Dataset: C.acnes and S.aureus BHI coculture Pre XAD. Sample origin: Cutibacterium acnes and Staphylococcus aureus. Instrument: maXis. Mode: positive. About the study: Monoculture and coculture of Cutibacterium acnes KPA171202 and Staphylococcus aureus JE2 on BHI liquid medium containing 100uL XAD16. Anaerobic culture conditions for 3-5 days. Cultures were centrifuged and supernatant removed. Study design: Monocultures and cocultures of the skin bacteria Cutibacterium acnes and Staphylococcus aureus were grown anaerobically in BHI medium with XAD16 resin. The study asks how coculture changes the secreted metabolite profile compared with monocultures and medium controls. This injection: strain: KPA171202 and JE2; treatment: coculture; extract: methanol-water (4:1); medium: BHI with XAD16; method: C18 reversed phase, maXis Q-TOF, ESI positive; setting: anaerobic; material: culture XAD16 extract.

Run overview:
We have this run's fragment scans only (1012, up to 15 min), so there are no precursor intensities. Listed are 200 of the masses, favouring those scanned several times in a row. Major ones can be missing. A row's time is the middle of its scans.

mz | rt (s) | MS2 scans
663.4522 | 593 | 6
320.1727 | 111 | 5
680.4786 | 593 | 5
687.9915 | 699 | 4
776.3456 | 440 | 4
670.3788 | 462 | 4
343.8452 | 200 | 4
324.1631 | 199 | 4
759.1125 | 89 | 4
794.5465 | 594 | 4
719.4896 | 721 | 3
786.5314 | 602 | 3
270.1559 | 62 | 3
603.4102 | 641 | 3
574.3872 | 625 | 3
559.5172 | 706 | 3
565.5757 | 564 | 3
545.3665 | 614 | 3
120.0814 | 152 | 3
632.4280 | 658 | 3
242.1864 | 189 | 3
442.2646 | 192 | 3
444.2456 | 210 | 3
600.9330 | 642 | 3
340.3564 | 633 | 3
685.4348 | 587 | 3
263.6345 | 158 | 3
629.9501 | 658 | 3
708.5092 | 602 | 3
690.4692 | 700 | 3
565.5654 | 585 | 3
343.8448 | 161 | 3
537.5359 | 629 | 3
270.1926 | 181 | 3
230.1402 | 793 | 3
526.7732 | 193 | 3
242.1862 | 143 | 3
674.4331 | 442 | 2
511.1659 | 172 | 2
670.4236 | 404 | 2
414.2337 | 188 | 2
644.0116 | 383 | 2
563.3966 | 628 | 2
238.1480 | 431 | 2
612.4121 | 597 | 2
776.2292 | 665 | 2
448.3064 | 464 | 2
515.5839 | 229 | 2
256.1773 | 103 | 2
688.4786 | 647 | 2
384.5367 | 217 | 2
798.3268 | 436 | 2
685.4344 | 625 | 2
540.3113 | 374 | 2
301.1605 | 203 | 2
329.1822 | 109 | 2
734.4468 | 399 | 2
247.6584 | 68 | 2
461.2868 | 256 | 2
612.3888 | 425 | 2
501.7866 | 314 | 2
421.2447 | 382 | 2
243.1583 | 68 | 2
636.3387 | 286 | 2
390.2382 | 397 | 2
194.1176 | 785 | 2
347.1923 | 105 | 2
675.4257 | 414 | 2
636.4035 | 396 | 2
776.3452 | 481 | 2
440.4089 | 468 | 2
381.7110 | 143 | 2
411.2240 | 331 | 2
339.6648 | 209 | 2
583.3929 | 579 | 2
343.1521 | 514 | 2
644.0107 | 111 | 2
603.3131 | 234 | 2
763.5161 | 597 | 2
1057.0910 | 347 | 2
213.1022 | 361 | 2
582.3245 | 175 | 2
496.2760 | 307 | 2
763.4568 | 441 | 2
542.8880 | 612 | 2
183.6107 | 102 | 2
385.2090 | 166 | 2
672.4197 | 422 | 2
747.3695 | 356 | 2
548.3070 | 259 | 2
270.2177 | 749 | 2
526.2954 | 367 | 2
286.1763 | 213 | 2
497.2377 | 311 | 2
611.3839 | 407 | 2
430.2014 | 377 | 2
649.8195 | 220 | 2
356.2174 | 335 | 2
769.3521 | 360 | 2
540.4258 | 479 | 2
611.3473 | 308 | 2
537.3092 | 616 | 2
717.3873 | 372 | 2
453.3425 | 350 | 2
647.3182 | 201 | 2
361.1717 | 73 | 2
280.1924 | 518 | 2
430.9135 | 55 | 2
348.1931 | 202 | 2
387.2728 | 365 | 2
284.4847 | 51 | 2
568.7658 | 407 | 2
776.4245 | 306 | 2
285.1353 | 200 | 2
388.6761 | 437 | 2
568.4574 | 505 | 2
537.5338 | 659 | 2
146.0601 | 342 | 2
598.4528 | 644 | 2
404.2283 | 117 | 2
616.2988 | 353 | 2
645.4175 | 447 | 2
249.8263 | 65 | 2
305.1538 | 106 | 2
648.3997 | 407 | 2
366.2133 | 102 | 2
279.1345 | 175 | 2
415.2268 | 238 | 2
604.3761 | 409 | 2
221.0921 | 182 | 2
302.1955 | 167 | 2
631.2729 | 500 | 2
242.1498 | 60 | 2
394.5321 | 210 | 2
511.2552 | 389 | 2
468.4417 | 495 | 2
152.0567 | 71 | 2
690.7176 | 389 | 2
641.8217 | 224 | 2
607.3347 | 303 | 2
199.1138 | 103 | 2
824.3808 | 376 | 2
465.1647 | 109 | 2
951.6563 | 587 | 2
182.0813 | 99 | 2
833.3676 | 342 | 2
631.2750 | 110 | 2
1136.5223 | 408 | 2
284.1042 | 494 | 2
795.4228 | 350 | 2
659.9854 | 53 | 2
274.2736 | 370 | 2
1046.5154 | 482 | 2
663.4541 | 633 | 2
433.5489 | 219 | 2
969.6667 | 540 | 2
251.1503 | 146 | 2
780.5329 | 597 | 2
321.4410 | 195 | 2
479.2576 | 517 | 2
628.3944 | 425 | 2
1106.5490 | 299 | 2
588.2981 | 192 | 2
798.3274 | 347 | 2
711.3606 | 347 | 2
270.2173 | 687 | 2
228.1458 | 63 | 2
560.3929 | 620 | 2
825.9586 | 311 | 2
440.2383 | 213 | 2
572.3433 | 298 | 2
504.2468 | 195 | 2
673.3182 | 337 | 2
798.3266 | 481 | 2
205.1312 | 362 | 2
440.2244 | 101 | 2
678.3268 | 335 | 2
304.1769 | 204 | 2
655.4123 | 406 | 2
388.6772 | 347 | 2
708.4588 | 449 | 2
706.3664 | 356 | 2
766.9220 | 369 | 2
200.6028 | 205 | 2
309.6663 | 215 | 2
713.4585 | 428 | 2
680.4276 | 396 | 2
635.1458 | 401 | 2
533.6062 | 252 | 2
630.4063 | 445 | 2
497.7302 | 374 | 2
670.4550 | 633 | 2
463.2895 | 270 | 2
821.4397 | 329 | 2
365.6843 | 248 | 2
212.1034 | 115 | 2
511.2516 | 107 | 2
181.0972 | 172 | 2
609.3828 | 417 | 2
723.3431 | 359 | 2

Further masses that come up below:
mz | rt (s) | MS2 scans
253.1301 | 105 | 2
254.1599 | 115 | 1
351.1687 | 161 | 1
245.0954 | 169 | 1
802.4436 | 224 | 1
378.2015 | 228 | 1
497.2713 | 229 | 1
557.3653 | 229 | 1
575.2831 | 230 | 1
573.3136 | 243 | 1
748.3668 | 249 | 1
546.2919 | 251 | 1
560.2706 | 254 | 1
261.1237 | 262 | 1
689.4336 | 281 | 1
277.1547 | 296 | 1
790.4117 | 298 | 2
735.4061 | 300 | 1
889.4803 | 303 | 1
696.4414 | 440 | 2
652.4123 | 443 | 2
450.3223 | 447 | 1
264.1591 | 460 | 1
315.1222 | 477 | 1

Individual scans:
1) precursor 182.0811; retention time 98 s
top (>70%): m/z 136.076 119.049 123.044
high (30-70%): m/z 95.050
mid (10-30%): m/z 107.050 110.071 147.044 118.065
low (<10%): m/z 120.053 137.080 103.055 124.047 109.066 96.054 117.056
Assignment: [M+H]+ of C9H11NO3. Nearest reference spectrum Tyrosine, NC(Cc1ccc(O)cc1)C(=O)O; the fit is partial, so an isomer is as likely. Ambiguous: o-Tyrosine (NC(Cc1ccccc1O)C(=O)O) fits too.
Annotated peaks:
- 95.050 C6H7O+
- 103.055 C8H7+
- 107.050 C7H7O+
- 109.066 C7H9O+
- 119.049 C8H7O+
- 123.044 C7H7O2+
- 136.076 C8H10NO+
- 147.044 C9H7O2+

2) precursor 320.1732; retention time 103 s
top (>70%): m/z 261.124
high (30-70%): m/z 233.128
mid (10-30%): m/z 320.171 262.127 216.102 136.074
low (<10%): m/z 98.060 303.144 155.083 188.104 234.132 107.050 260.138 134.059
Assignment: [M+H]+ of C15H21N5O3; a weak lead is N=C(N)NCCCC1NC(=O)C(Cc2ccc(O)cc2)NC1=O or something close to it.
Annotated peaks:
- 98.060 C5H8NO+
- 107.050 C7H7O+
- 136.074 C6H8N4+•
- 155.083 C7H11N2O2+
- 188.104 C7H14N3O3+
- 216.102 C13H14NO2+
- 233.128 C13H17N2O2+
- 261.124 C14H17N2O3+
- 320.171 C15H22N5O3+ (precursor)

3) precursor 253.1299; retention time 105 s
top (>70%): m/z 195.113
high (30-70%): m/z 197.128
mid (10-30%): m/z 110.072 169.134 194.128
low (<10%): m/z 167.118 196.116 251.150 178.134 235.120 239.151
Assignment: [M+H]+ of C11H16N4O3; a weak lead is Pro-His, O=C(O)C(Cc1cnc[nH]1)NC(=O)C1CCCN1 or something close to it. Likely class: Carboxylic acids and derivatives.
Structure candidates for C11H16N4O3 [M+H]+, most likely first:
- Pro-His, O=C(O)C(Cc1cnc[nH]1)NC(=O)C1CCCN1: 39%
- Histidylproline, NC(Cc1c[nH]cn1)C(=O)N1CCCC1C(=O)O: 6%
- something else: 55%
Annotated peaks:
- 110.072 C5H8N3+
- 167.118 C9H15N2O+
- 169.134 C9H17N2O+
- 178.134 C10H16N3+
- 194.128 C10H16N3O+
- 195.113 C10H15N2O2+
- 197.128 C10H17N2O2+

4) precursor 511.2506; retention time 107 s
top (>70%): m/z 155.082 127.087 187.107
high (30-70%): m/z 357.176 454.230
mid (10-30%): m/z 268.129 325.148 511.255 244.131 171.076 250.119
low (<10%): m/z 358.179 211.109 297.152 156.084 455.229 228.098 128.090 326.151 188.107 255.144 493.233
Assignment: [M+H]+ of C22H34N6O8; a weak lead is CC(NC(=O)C1CCCN1C(=O)CNC(=O)C1CC(O)CN1C(=O)C1CCCN1C(=O)CN)C(=O)O or something close to it. Likely class: Polypeptides.
Annotated peaks:
- 127.087 C6H11N2O+
- 155.082 C7H11N2O2+
- 171.076 C7H11N2O3+
- 187.107 C8H15N2O3+
- 188.107 C12H14NO+
- 211.109 C10H15N2O3+
- 228.098 C9H14N3O4+
- 250.119 C12H16N3O3+
- 255.144 C10H23O7+
- 268.129 C12H18N3O4+
- 297.152 C8H21N6O6+
- 325.148 C9H21N6O7+
- 454.230 C20H32N5O7+
- 511.255 C22H35N6O8+ (precursor)

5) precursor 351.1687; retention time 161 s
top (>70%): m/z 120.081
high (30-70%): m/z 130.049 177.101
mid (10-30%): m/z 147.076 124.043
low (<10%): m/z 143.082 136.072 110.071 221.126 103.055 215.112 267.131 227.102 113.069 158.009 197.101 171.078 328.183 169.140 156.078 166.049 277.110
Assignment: [M+H]+ of C16H22N4O5; a weak lead is Gly-Phe-Gln, NCC(=O)NC(Cc1ccccc1)C(=O)NC(CCC(N)=O)C(=O)O or something close to it.
Annotated peaks:
- 103.055 C8H7+
- 110.071 C5H8N3+
- 120.081 C8H10N+
- 136.072 C3H10N3O3+
- 143.082 C6H11N2O2+
- 147.076 C5H11N2O3+
- 156.078 C6H10N3O2+
- 158.009 C5H4NO5+
- 166.049 C8H8NO3+
- 227.102 C10H15N2O4+

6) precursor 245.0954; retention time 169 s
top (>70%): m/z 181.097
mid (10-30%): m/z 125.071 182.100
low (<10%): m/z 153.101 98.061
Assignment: [M+H]+ of C10H16N2O3S; a weak lead is Cyclo(L-Pro-OMet), C[S+]([O-])CCC1NC(=O)C2CCCN2C1=O or something close to it. Likely class: Carboxylic acids and derivatives.
Annotated peaks:
- 125.071 C6H9N2O+
- 181.097 C9H13N2O2+

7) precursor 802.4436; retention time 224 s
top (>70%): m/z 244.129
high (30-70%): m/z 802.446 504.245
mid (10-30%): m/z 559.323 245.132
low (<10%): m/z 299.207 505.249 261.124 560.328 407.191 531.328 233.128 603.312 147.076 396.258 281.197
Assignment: [M+H]+ of C38H59N9O10; a weak lead is CC(NC(=O)C(N)CCCCN)C(=O)NC(C(=O)N1CCCC1C(=O)NC(Cc1ccc(O)cc1)C(=O)N1CCCC1C(=O)NC(CCC(N)=O)C(=O)O)C(C)C or something close to it.
Annotated peaks:
- 233.128 C13H17N2O2+
- 244.129 C10H18N3O4+
- 261.124 C14H17N2O3+
- 504.245 C24H34N5O7+
- 802.446 C38H60N9O10+ (precursor)

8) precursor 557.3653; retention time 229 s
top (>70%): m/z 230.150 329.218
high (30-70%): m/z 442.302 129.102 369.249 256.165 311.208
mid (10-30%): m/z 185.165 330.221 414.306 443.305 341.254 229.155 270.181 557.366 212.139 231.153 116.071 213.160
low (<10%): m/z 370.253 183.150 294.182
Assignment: [M+H]+ of C26H48N6O7; a weak lead is CCC(C)C(NC(=O)C(NC(=O)C(CCCCN)NC(=O)C(N)C(C)O)C(C)C)C(=O)N1CCCC1C(=O)O or something close to it.
Structure candidates for C26H48N6O7 [M+H]+, most likely first:
- CCC(C)C(NC(=O)C(NC(=O)C(CCCCN)NC(=O)C(N)C(C)O)C(C)C)C(=O)N1CCCC1C(=O)O: 37%
- something else: 63%
Annotated peaks:
- 116.071 C5H10NO2+
- 129.102 C6H13N2O+
- 183.150 C10H19N2O+
- 185.165 C10H21N2O+
- 213.160 C11H21N2O2+
- 229.155 C11H21N2O3+
- 230.150 C10H20N3O3+
- 256.165 C12H22N3O3+
- 270.181 C13H24N3O3+
- 294.182 C15H24N3O3+
- 329.218 C15H29N4O4+
- 341.254 C17H33N4O3+
- 369.249 C18H33N4O4+
- 442.302 C21H40N5O5+
- 557.366 C26H49N6O7+ (precursor)

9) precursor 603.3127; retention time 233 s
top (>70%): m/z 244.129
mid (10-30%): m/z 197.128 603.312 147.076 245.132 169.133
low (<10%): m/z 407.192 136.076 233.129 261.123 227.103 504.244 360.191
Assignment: Likely CC(C)C(N)C(=O)N1CCCC1C(=O)NC(Cc1ccc(O)cc1)C(=O)N1CCCC1C(=O)NC(CCC(N)=O)C(=O)O or a close isomer (C29H42N6O8, [M+H]+). Likely class: Polypeptides.
Annotated peaks:
- 136.076 C8H10NO+
- 147.076 C5H11N2O3+
- 169.133 C9H17N2O+
- 197.128 C10H17N2O2+
- 227.103 C10H15N2O4+
- 233.129 C13H17N2O2+
- 244.129 C10H18N3O4+
- 261.123 C14H17N2O3+
- 407.192 C19H27N4O6+
- 603.312 C29H43N6O8+ (precursor)

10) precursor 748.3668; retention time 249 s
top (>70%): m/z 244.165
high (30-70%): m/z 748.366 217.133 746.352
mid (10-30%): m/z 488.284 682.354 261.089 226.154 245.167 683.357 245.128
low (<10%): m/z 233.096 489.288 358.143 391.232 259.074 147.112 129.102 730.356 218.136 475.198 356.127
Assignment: Likely CSCCC(NC(=O)C(N)CCC(=O)O)C(=O)N1CCCC1C(=O)NC(Cc1ccccc1)C(=O)N1CCCC1C(=O)NC(CCCCN)C(=O)O or a close isomer (C35H53N7O9S, [M+H]+). Likely class: Polypeptides.
Annotated peaks:
- 129.102 C6H13N2O+
- 217.133 C13H17N2O+
- 226.154 C11H20N3O2+
- 245.128 C14H17N2O2+
- 261.089 C14H9N6+
- 682.354 C34H48N7O8+
- 748.366 C35H54N7O9S+ (precursor)

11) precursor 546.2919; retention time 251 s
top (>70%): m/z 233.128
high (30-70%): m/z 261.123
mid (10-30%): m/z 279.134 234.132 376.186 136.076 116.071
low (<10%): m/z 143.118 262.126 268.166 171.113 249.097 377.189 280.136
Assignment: [M+H]+ of C27H39N5O7; a weak lead is CC(N)C(=O)NC(C(=O)N1CCCC1C(=O)NC(Cc1ccc(O)cc1)C(=O)N1CCCC1C(=O)O)C(C)C or something close to it. Likely class: Polypeptides.
Annotated peaks:
- 116.071 C5H10NO2+
- 136.076 C8H10NO+
- 143.118 C7H15N2O+
- 171.113 C8H15N2O2+
- 233.128 C13H17N2O2+
- 261.123 C14H17N2O3+
- 268.166 C13H22N3O3+
- 279.134 C14H19N2O4+
- 376.186 C19H26N3O5+

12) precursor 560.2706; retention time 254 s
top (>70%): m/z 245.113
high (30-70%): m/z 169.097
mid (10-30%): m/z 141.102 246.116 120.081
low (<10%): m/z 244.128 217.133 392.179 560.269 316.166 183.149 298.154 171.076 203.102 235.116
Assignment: Likely CC(N)C(=O)N1CCCC1C(=O)NC(Cc1ccccc1)C(=O)N1CCCC1C(=O)NC(CCC(=O)O)C(=O)O or a close isomer (C27H37N5O8, [M+H]+). Likely class: Polypeptides.
Annotated peaks:
- 120.081 C8H10N+
- 141.102 C7H13N2O+
- 169.097 C8H13N2O2+
- 171.076 C7H11N2O3+
- 183.149 C10H19N2O+
- 217.133 C13H17N2O+
- 245.113 C10H17N2O5+
- 298.154 C17H20N3O2+
- 316.166 C17H22N3O3+
- 392.179 C14H26N5O8+
- 560.269 C27H38N5O8+ (precursor)

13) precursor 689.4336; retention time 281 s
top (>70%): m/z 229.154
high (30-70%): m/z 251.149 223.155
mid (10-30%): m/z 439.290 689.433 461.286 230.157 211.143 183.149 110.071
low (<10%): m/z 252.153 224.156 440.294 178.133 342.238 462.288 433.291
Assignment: [M+H]+ of C34H56N8O7; a weak lead is CC(C)CC(NC(=O)C1CCCN1C(=O)C(CC(C)C)NC(=O)C1CCCN1C(=O)C(CC(C)C)NC(=O)C(N)Cc1cnc[nH]1)C(=O)O or something close to it.
Structure candidates for C34H56N8O7 [M+H]+, most likely first:
- CC(C)CC(NC(=O)C1CCCN1C(=O)C(CC(C)C)NC(=O)C1CCCN1C(=O)C(CC(C)C)NC(=O)C(N)Cc1cnc[nH]1)C(=O)O: 31%
- CC(C)CC(N)C(=O)NC(Cc1cnc[nH]1)C(=O)NC(CC(C)C)C(=O)N1CCCC1C(=O)NC(CC(C)C)C(=O)N1CCCC1C(=O)O: 4%
- something else: 65%
Annotated peaks:
- 110.071 C5H8N3+
- 178.133 C10H16N3+
- 183.149 C10H19N2O+
- 211.143 C9H17N5O+•
- 689.433 C34H57N8O7+ (precursor)

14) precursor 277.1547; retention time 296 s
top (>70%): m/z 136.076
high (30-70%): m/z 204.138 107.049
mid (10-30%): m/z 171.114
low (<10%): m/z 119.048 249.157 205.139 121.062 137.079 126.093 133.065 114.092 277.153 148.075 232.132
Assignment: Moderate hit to Cyclo(Tyr-Leu), CC(C)CC1NC(=O)C(Cc2ccc(O)cc2)NC1=O; C15H20N2O3 as [M+H]+. The formula is firmer than the structure.
Annotated peaks:
- 107.049 C7H7O+
- 114.092 C6H12NO+
- 119.048 C8H7O+
- 126.093 C7H12NO+
- 136.076 C8H10NO+
- 171.114 C8H15N2O2+
- 204.138 C13H18NO+
- 277.153 C15H21N2O3+ (precursor)

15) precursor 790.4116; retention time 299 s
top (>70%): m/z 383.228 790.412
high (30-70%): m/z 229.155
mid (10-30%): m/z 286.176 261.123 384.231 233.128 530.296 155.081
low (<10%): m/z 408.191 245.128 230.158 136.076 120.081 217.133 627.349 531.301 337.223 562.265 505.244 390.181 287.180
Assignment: Likely CCC(C)C(NC(=O)C1CCCN1C(=O)CNC(=O)C1CCCN1C(=O)C(Cc1ccccc1)NC(=O)C1CCCN1C(=O)C(N)Cc1ccc(O)cc1)C(=O)O or a close isomer (C41H55N7O9, [M+H]+).
Annotated peaks:
- 120.081 C8H10N+
- 136.076 C8H10NO+
- 155.081 C7H11N2O2+
- 217.133 C13H17N2O+
- 229.155 C11H21N2O3+
- 233.128 C13H17N2O2+
- 245.128 C14H17N2O2+
- 261.123 C14H17N2O3+
- 286.176 C13H24N3O4+
- 390.181 C23H24N3O3+
- 627.349 C32H47N6O7+
- 790.412 C41H56N7O9+ (precursor)

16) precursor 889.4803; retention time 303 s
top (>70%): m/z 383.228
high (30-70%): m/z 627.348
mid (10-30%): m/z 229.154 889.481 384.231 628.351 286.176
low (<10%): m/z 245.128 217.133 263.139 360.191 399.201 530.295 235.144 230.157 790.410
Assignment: [M+H]+ of C46H64N8O10; a weak lead is CCC(C)C(NC(=O)C1CCCN1C(=O)CNC(=O)C1CCCN1C(=O)C(Cc1ccccc1)NC(=O)C1CCCN1C(=O)C(Cc1ccc(O)cc1)NC(=O)C(N)C(C)C)C(=O)O or something close to it. Likely class: Carboxylic acids and derivatives.
Structure candidates for C46H64N8O10 [M+H]+, most likely first:
- CCC(C)C(NC(=O)C1CCCN1C(=O)CNC(=O)C1CCCN1C(=O)C(Cc1ccccc1)NC(=O)C1CCCN1C(=O)C(Cc1ccc(O)cc1)NC(=O)C(N)C(C)C)C(=O)O: 38%
- something else: 62%
Annotated peaks:
- 245.128 C14H17N2O2+
- 263.139 C14H19N2O3+
- 286.176 C13H24N3O4+
- 889.481 C46H65N8O10+ (precursor)

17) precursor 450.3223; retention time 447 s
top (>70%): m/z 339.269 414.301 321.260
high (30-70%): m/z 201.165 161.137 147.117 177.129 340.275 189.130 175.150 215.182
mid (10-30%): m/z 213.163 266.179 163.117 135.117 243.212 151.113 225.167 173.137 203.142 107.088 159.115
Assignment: Tentatively Glycoursodeoxycholic acid, CC(CCC(=O)NCC(=O)O)C1CCC2C3C(O)CC4CC(O)CCC4(C)C3CCC12C (C26H43NO5, [M+H]+).

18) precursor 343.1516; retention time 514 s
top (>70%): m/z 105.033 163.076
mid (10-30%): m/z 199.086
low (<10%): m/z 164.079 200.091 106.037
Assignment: Tentatively Di(propylene glycol) dibenzoate, CC(COCC(C)OC(=O)c1ccccc1)OC(=O)c1ccccc1 (C20H22O5, [M+H]+).
Structure candidates for C20H22O5 [M+H]+, most likely first:
- Di(propylene glycol) dibenzoate, CC(COCC(C)OC(=O)c1ccccc1)OC(=O)c1ccccc1: 51%
- 2-(2-benzoyloxypropoxy)propyl benzoate, CC(COC(=O)c1ccccc1)OCC(C)OC(=O)c1ccccc1: 11%
- 3-(3-benzoyloxypropoxy)propyl benzoate, O=C(OCCCOCCCOC(=O)c1ccccc1)c1ccccc1: 7%
- 2-(1-benzoyloxypropan-2-yloxy)propyl benzoate, CC(COC(=O)c1ccccc1)OC(C)COC(=O)c1ccccc1: 6%
- something else: 25%
Annotated peaks:
- 105.033 C7H5O+
- 163.076 C10H11O2+

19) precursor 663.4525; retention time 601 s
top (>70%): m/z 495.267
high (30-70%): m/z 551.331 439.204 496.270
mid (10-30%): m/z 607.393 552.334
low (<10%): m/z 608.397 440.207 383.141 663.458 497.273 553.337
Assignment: Level 2: Tris(2,4-di-tert-butylphenyl)phosphate | C42H63O4P | [M+H]+ | CC(C)(C)c1cc(C(C)(C)C)ccc1OP(=O)(Oc1ccc(C(C)(C)C)cc1C(C)(C)C)Oc1ccc(C(C)(C)C)cc1C(C)(C)C. Belongs to Organic acids and derivatives > Organic phosphoric acids and derivatives.
Annotated peaks:
- 383.141 C22H24O4P+
- 439.204 C26H32O4P+
- 495.267 C30H40O4P+
- 551.331 C34H48O4P+
- 607.393 C38H56O4P+
- 663.458 C42H64O4P+ (precursor)

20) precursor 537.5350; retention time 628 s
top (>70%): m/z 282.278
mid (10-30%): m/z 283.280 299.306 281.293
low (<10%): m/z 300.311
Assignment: [M+H]+ of C34H68N2O2; a weak lead is N-[2-(hexadecanoylamino)ethyl]hexadecanamide, CCCCCCCCCCCCCCCC(=O)NCCNC(=O)CCCCCCCCCCCCCCC or something close to it. This scan alone may not settle the call.
Annotated peaks:
- 282.278 C18H36NO+
- 299.306 C18H39N2O+

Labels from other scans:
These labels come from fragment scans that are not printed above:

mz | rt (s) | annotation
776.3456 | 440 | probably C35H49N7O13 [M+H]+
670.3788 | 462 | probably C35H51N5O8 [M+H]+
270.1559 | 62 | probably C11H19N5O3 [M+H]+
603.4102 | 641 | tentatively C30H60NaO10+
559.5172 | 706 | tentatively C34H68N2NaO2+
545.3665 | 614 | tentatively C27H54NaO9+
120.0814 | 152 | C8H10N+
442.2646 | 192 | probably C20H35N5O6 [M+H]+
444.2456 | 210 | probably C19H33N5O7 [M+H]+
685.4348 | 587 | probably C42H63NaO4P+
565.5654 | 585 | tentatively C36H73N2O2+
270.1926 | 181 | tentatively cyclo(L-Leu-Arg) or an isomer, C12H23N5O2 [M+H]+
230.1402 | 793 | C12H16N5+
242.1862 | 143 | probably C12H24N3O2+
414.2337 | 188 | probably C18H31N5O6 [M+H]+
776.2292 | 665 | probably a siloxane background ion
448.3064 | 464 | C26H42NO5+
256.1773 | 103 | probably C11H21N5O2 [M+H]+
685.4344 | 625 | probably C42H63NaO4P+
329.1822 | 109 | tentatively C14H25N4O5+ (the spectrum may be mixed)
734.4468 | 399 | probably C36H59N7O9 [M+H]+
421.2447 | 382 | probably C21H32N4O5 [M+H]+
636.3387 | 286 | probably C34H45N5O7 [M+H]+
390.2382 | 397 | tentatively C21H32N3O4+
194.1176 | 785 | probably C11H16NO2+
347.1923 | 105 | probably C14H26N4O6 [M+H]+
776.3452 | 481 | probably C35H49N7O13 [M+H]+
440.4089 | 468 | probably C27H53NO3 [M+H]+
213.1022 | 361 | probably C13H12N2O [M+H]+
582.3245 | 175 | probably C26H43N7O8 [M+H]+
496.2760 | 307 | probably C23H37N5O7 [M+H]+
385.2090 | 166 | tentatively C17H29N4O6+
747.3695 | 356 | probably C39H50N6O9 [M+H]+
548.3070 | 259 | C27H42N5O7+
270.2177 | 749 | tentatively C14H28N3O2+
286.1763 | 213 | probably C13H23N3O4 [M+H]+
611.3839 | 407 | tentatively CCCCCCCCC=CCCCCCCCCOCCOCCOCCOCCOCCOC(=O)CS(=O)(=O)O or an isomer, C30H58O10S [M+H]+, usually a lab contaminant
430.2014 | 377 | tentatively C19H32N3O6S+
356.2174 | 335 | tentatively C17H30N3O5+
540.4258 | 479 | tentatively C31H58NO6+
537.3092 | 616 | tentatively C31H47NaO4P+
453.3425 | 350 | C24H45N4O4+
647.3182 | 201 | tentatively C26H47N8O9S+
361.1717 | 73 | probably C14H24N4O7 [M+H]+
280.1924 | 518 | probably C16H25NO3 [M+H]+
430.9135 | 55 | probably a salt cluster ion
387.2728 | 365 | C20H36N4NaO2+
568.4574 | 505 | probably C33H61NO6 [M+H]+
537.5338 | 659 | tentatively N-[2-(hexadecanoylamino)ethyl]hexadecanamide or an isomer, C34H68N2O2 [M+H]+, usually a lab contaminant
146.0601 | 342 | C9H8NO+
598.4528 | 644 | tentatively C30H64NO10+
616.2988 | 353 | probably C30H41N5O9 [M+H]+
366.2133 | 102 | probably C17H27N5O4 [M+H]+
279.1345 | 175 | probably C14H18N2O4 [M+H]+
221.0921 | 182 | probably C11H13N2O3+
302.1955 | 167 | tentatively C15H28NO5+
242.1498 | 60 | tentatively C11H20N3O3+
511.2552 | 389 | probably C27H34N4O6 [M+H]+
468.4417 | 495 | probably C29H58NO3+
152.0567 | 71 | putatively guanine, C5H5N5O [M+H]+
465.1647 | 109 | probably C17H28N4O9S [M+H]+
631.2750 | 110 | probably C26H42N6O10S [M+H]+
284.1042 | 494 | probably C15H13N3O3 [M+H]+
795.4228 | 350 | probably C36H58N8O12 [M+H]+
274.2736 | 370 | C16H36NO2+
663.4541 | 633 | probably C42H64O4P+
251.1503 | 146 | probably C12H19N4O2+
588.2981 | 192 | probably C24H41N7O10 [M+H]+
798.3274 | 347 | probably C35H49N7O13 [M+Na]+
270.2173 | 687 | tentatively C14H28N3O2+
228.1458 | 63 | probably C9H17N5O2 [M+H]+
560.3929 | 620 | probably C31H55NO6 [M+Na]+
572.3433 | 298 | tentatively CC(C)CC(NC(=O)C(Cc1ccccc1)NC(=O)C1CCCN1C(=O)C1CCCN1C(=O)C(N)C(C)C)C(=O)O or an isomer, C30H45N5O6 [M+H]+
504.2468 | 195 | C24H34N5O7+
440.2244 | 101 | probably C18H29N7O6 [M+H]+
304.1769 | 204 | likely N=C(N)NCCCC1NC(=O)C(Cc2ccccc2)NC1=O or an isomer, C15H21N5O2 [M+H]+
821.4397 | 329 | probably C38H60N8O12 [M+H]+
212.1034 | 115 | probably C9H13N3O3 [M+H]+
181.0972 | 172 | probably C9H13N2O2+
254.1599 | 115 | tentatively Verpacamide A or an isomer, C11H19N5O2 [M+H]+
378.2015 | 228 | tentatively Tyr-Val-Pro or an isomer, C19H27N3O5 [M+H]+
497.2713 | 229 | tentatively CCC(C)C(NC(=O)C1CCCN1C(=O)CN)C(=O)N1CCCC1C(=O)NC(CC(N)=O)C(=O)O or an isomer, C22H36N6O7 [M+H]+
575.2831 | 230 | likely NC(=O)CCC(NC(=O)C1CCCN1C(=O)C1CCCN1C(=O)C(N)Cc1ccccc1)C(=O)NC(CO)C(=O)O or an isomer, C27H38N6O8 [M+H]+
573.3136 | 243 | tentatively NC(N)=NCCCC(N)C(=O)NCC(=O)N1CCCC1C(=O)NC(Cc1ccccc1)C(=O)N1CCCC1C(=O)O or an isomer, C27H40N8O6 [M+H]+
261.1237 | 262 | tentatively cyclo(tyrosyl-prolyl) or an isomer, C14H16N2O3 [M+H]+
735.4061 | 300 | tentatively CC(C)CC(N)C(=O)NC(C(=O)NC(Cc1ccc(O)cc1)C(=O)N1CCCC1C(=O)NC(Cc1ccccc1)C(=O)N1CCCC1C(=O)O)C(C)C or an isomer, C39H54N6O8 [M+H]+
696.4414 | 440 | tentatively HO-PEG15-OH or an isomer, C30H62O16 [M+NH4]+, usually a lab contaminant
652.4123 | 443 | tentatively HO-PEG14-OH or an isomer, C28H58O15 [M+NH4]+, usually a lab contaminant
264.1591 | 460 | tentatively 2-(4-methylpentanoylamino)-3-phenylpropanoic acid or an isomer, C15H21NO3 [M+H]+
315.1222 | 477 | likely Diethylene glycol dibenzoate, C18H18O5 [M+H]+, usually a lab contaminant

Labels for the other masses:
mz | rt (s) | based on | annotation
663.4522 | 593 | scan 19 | putatively Tris(2,4-di-tert-butylphenyl)phosphate, C42H63O4P [M+H]+, usually a lab contaminant
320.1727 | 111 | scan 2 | tentatively N=C(N)NCCCC1NC(=O)C(Cc2ccc(O)cc2)NC1=O or an isomer, C15H21N5O3 [M+H]+
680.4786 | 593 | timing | probably [M+NH4]+ of the molecule that gives 663.4522 (putatively Tris(2,4-di-tert-butylphenyl)phosphate), usually a lab contaminant
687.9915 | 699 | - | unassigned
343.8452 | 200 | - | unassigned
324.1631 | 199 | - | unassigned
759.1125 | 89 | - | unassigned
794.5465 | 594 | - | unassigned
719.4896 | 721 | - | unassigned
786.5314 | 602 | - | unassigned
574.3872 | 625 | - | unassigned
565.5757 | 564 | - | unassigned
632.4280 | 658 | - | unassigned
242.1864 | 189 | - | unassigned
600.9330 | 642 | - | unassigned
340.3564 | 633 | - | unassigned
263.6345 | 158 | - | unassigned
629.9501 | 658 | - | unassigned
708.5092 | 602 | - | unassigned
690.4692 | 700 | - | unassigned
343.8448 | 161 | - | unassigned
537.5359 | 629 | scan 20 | tentatively N-[2-(hexadecanoylamino)ethyl]hexadecanamide or an isomer, C34H68N2O2 [M+H]+, usually a lab contaminant
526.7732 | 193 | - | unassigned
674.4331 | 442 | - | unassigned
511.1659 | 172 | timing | probably [2M+Na]+ of the molecule that gives 245.0954 (tentatively Cyclo(L-Pro-OMet) or an isomer)
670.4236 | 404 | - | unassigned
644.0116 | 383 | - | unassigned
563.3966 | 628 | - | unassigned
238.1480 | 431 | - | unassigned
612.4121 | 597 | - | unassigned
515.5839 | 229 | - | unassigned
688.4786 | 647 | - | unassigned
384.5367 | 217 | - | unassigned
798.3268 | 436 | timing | probably [M+Na]+ of the molecule that gives 776.3456 (C35H49N7O13)
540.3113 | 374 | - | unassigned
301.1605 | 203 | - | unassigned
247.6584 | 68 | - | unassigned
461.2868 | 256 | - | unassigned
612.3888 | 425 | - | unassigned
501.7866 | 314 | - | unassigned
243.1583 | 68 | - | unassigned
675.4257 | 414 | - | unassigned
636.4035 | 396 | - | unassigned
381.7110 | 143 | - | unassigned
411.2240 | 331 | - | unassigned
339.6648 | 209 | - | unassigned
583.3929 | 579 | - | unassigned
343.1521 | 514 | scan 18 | tentatively Di(propylene glycol) dibenzoate, C20H22O5 [M+H]+, usually a lab contaminant
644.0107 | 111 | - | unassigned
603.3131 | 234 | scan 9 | likely CC(C)C(N)C(=O)N1CCCC1C(=O)NC(Cc1ccc(O)cc1)C(=O)N1CCCC1C(=O)NC(CCC(N)=O)C(=O)O or an isomer, C29H42N6O8 [M+H]+
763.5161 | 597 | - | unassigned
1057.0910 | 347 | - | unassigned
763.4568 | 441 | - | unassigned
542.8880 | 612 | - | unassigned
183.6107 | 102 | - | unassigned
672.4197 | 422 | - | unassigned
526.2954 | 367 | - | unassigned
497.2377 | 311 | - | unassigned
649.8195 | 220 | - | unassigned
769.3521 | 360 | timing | probably [M+Na]+ of the molecule that gives 747.3695 (C39H50N6O9)
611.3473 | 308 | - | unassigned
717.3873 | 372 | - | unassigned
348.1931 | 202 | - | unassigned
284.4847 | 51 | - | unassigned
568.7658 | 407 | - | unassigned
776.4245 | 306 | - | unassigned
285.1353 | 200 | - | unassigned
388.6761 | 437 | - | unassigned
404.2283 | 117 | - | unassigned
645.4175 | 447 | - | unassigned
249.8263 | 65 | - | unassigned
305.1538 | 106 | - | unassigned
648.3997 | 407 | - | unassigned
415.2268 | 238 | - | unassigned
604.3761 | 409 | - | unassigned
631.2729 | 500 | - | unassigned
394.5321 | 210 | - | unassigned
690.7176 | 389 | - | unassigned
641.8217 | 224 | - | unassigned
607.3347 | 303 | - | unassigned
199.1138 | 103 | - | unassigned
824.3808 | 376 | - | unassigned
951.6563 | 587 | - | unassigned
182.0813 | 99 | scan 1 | tentatively Tyrosine or an isomer, C9H11NO3 [M+H]+
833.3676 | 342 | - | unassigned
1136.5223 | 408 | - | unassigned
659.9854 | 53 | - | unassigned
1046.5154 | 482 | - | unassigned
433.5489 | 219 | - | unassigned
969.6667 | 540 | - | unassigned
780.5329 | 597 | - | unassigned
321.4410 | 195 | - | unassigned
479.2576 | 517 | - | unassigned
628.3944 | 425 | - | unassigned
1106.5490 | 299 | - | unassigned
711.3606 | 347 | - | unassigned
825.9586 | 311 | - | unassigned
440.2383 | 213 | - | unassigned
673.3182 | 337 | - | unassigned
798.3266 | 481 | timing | probably [M+Na]+ of the molecule that gives 776.3452 (C35H49N7O13)
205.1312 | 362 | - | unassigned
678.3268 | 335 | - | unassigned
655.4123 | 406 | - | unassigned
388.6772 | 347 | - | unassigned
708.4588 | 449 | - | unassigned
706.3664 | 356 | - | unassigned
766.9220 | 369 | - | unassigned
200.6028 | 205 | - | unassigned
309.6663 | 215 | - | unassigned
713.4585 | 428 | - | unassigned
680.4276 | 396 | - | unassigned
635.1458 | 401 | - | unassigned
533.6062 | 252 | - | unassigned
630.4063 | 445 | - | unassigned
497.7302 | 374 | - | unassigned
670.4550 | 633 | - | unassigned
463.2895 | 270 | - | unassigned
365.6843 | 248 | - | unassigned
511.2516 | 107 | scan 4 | tentatively CC(NC(=O)C1CCCN1C(=O)CNC(=O)C1CC(O)CN1C(=O)C1CCCN1C(=O)CN)C(=O)O or an isomer, C22H34N6O8 [M+H]+
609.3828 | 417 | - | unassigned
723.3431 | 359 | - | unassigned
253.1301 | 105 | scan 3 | tentatively Pro-His or an isomer, C11H16N4O3 [M+H]+
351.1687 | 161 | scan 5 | tentatively Gly-Phe-Gln or an isomer, C16H22N4O5 [M+H]+
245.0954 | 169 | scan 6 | tentatively Cyclo(L-Pro-OMet) or an isomer, C10H16N2O3S [M+H]+
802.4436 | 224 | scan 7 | tentatively CC(NC(=O)C(N)CCCCN)C(=O)NC(C(=O)N1CCCC1C(=O)NC(Cc1ccc(O)cc1)C(=O)N1CCCC1C(=O)NC(CCC(N)=O)C(=O)O)C(C)C or an isomer, C38H59N9O10 [M+H]+
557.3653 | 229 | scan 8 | tentatively CCC(C)C(NC(=O)C(NC(=O)C(CCCCN)NC(=O)C(N)C(C)O)C(C)C)C(=O)N1CCCC1C(=O)O or an isomer, C26H48N6O7 [M+H]+
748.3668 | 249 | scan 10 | likely CSCCC(NC(=O)C(N)CCC(=O)O)C(=O)N1CCCC1C(=O)NC(Cc1ccccc1)C(=O)N1CCCC1C(=O)NC(CCCCN)C(=O)O or an isomer, C35H53N7O9S [M+H]+
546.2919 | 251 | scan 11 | tentatively CC(N)C(=O)NC(C(=O)N1CCCC1C(=O)NC(Cc1ccc(O)cc1)C(=O)N1CCCC1C(=O)O)C(C)C or an isomer, C27H39N5O7 [M+H]+
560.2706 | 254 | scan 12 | likely CC(N)C(=O)N1CCCC1C(=O)NC(Cc1ccccc1)C(=O)N1CCCC1C(=O)NC(CCC(=O)O)C(=O)O or an isomer, C27H37N5O8 [M+H]+
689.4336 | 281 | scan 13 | tentatively CC(C)CC(NC(=O)C1CCCN1C(=O)C(CC(C)C)NC(=O)C1CCCN1C(=O)C(CC(C)C)NC(=O)C(N)Cc1cnc[nH]1)C(=O)O or an isomer, C34H56N8O7 [M+H]+
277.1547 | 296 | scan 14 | tentatively Cyclo(Tyr-Leu) or an isomer, C15H20N2O3 [M+H]+
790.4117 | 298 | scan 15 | likely CCC(C)C(NC(=O)C1CCCN1C(=O)CNC(=O)C1CCCN1C(=O)C(Cc1ccccc1)NC(=O)C1CCCN1C(=O)C(N)Cc1ccc(O)cc1)C(=O)O or an isomer, C41H55N7O9 [M+H]+
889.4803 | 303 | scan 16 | tentatively CCC(C)C(NC(=O)C1CCCN1C(=O)CNC(=O)C1CCCN1C(=O)C(Cc1ccccc1)NC(=O)C1CCCN1C(=O)C(Cc1ccc(O)cc1)NC(=O)C(N)C(C)C)C(=O)O or an isomer, C46H64N8O10 [M+H]+
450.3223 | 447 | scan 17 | tentatively Glycoursodeoxycholic acid, C26H43NO5 [M+H]+

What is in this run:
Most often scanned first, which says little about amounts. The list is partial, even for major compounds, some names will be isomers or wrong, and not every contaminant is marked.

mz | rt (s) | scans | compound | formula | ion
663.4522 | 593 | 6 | putatively Tris(2,4-di-tert-butylphenyl)phosphate, usually a lab contaminant | C42H63O4P | [M+H]+
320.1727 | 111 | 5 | tentatively N=C(N)NCCCC1NC(=O)C(Cc2ccc(O)cc2)NC1=O or an isomer | C15H21N5O3 | [M+H]+
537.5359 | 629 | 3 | tentatively N-[2-(hexadecanoylamino)ethyl]hexadecanamide or an isomer, usually a lab contaminant | C34H68N2O2 | [M+H]+
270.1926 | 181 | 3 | tentatively cyclo(L-Leu-Arg) or an isomer | C12H23N5O2 | [M+H]+
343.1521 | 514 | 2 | tentatively Di(propylene glycol) dibenzoate, usually a lab contaminant | C20H22O5 | [M+H]+
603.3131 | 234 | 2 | likely CC(C)C(N)C(=O)N1CCCC1C(=O)NC(Cc1ccc(O)cc1)C(=O)N1CCCC1C(=O)NC(CCC(N)=O)C(=O)O or an isomer | C29H42N6O8 | [M+H]+
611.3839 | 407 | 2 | tentatively CCCCCCCCC=CCCCCCCCCOCCOCCOCCOCCOCCOC(=O)CS(=O)(=O)O or an isomer, usually a lab contaminant | C30H58O10S | [M+H]+
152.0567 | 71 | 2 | putatively guanine | C5H5N5O | [M+H]+
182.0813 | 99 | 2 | tentatively Tyrosine or an isomer | C9H11NO3 | [M+H]+
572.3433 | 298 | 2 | tentatively CC(C)CC(NC(=O)C(Cc1ccccc1)NC(=O)C1CCCN1C(=O)C1CCCN1C(=O)C(N)C(C)C)C(=O)O or an isomer | C30H45N5O6 | [M+H]+
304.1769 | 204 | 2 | likely N=C(N)NCCCC1NC(=O)C(Cc2ccccc2)NC1=O or an isomer | C15H21N5O2 | [M+H]+
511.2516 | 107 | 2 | tentatively CC(NC(=O)C1CCCN1C(=O)CNC(=O)C1CC(O)CN1C(=O)C1CCCN1C(=O)CN)C(=O)O or an isomer | C22H34N6O8 | [M+H]+
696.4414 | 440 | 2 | tentatively HO-PEG15-OH or an isomer, usually a lab contaminant | C30H62O16 | [M+NH4]+
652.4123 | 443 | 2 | tentatively HO-PEG14-OH or an isomer, usually a lab contaminant | C28H58O15 | [M+NH4]+
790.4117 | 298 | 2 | likely CCC(C)C(NC(=O)C1CCCN1C(=O)CNC(=O)C1CCCN1C(=O)C(Cc1ccccc1)NC(=O)C1CCCN1C(=O)C(N)Cc1ccc(O)cc1)C(=O)O or an isomer | C41H55N7O9 | [M+H]+
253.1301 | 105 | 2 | tentatively Pro-His or an isomer | C11H16N4O3 | [M+H]+
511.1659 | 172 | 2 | tentatively Cyclo(L-Pro-OMet) or an isomer | C10H16N2O3S | probably [2M+Na]+
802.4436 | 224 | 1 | tentatively CC(NC(=O)C(N)CCCCN)C(=O)NC(C(=O)N1CCCC1C(=O)NC(Cc1ccc(O)cc1)C(=O)N1CCCC1C(=O)NC(CCC(N)=O)C(=O)O)C(C)C or an isomer | C38H59N9O10 | [M+H]+
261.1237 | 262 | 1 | tentatively cyclo(tyrosyl-prolyl) or an isomer | C14H16N2O3 | [M+H]+
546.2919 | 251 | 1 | tentatively CC(N)C(=O)NC(C(=O)N1CCCC1C(=O)NC(Cc1ccc(O)cc1)C(=O)N1CCCC1C(=O)O)C(C)C or an isomer | C27H39N5O7 | [M+H]+
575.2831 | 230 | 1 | likely NC(=O)CCC(NC(=O)C1CCCN1C(=O)C1CCCN1C(=O)C(N)Cc1ccccc1)C(=O)NC(CO)C(=O)O or an isomer | C27H38N6O8 | [M+H]+
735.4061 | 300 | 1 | tentatively CC(C)CC(N)C(=O)NC(C(=O)NC(Cc1ccc(O)cc1)C(=O)N1CCCC1C(=O)NC(Cc1ccccc1)C(=O)N1CCCC1C(=O)O)C(C)C or an isomer | C39H54N6O8 | [M+H]+
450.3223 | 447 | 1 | tentatively Glycoursodeoxycholic acid | C26H43NO5 | [M+H]+
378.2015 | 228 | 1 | tentatively Tyr-Val-Pro or an isomer | C19H27N3O5 | [M+H]+
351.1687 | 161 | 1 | tentatively Gly-Phe-Gln or an isomer | C16H22N4O5 | [M+H]+
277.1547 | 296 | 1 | tentatively Cyclo(Tyr-Leu) or an isomer | C15H20N2O3 | [M+H]+
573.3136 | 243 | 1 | tentatively NC(N)=NCCCC(N)C(=O)NCC(=O)N1CCCC1C(=O)NC(Cc1ccccc1)C(=O)N1CCCC1C(=O)O or an isomer | C27H40N8O6 | [M+H]+
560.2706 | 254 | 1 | likely CC(N)C(=O)N1CCCC1C(=O)NC(Cc1ccccc1)C(=O)N1CCCC1C(=O)NC(CCC(=O)O)C(=O)O or an isomer | C27H37N5O8 | [M+H]+
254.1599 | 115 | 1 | tentatively Verpacamide A or an isomer | C11H19N5O2 | [M+H]+
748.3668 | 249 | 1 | likely CSCCC(NC(=O)C(N)CCC(=O)O)C(=O)N1CCCC1C(=O)NC(Cc1ccccc1)C(=O)N1CCCC1C(=O)NC(CCCCN)C(=O)O or an isomer | C35H53N7O9S | [M+H]+
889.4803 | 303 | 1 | tentatively CCC(C)C(NC(=O)C1CCCN1C(=O)CNC(=O)C1CCCN1C(=O)C(Cc1ccccc1)NC(=O)C1CCCN1C(=O)C(Cc1ccc(O)cc1)NC(=O)C(N)C(C)C)C(=O)O or an isomer | C46H64N8O10 | [M+H]+
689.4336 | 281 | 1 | tentatively CC(C)CC(NC(=O)C1CCCN1C(=O)C(CC(C)C)NC(=O)C1CCCN1C(=O)C(CC(C)C)NC(=O)C(N)Cc1cnc[nH]1)C(=O)O or an isomer | C34H56N8O7 | [M+H]+
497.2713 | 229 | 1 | tentatively CCC(C)C(NC(=O)C1CCCN1C(=O)CN)C(=O)N1CCCC1C(=O)NC(CC(N)=O)C(=O)O or an isomer | C22H36N6O7 | [M+H]+
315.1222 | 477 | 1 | likely Diethylene glycol dibenzoate, usually a lab contaminant | C18H18O5 | [M+H]+
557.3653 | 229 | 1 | tentatively CCC(C)C(NC(=O)C(NC(=O)C(CCCCN)NC(=O)C(N)C(C)O)C(C)C)C(=O)N1CCCC1C(=O)O or an isomer | C26H48N6O7 | [M+H]+
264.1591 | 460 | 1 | tentatively 2-(4-methylpentanoylamino)-3-phenylpropanoic acid or an isomer | C15H21NO3 | [M+H]+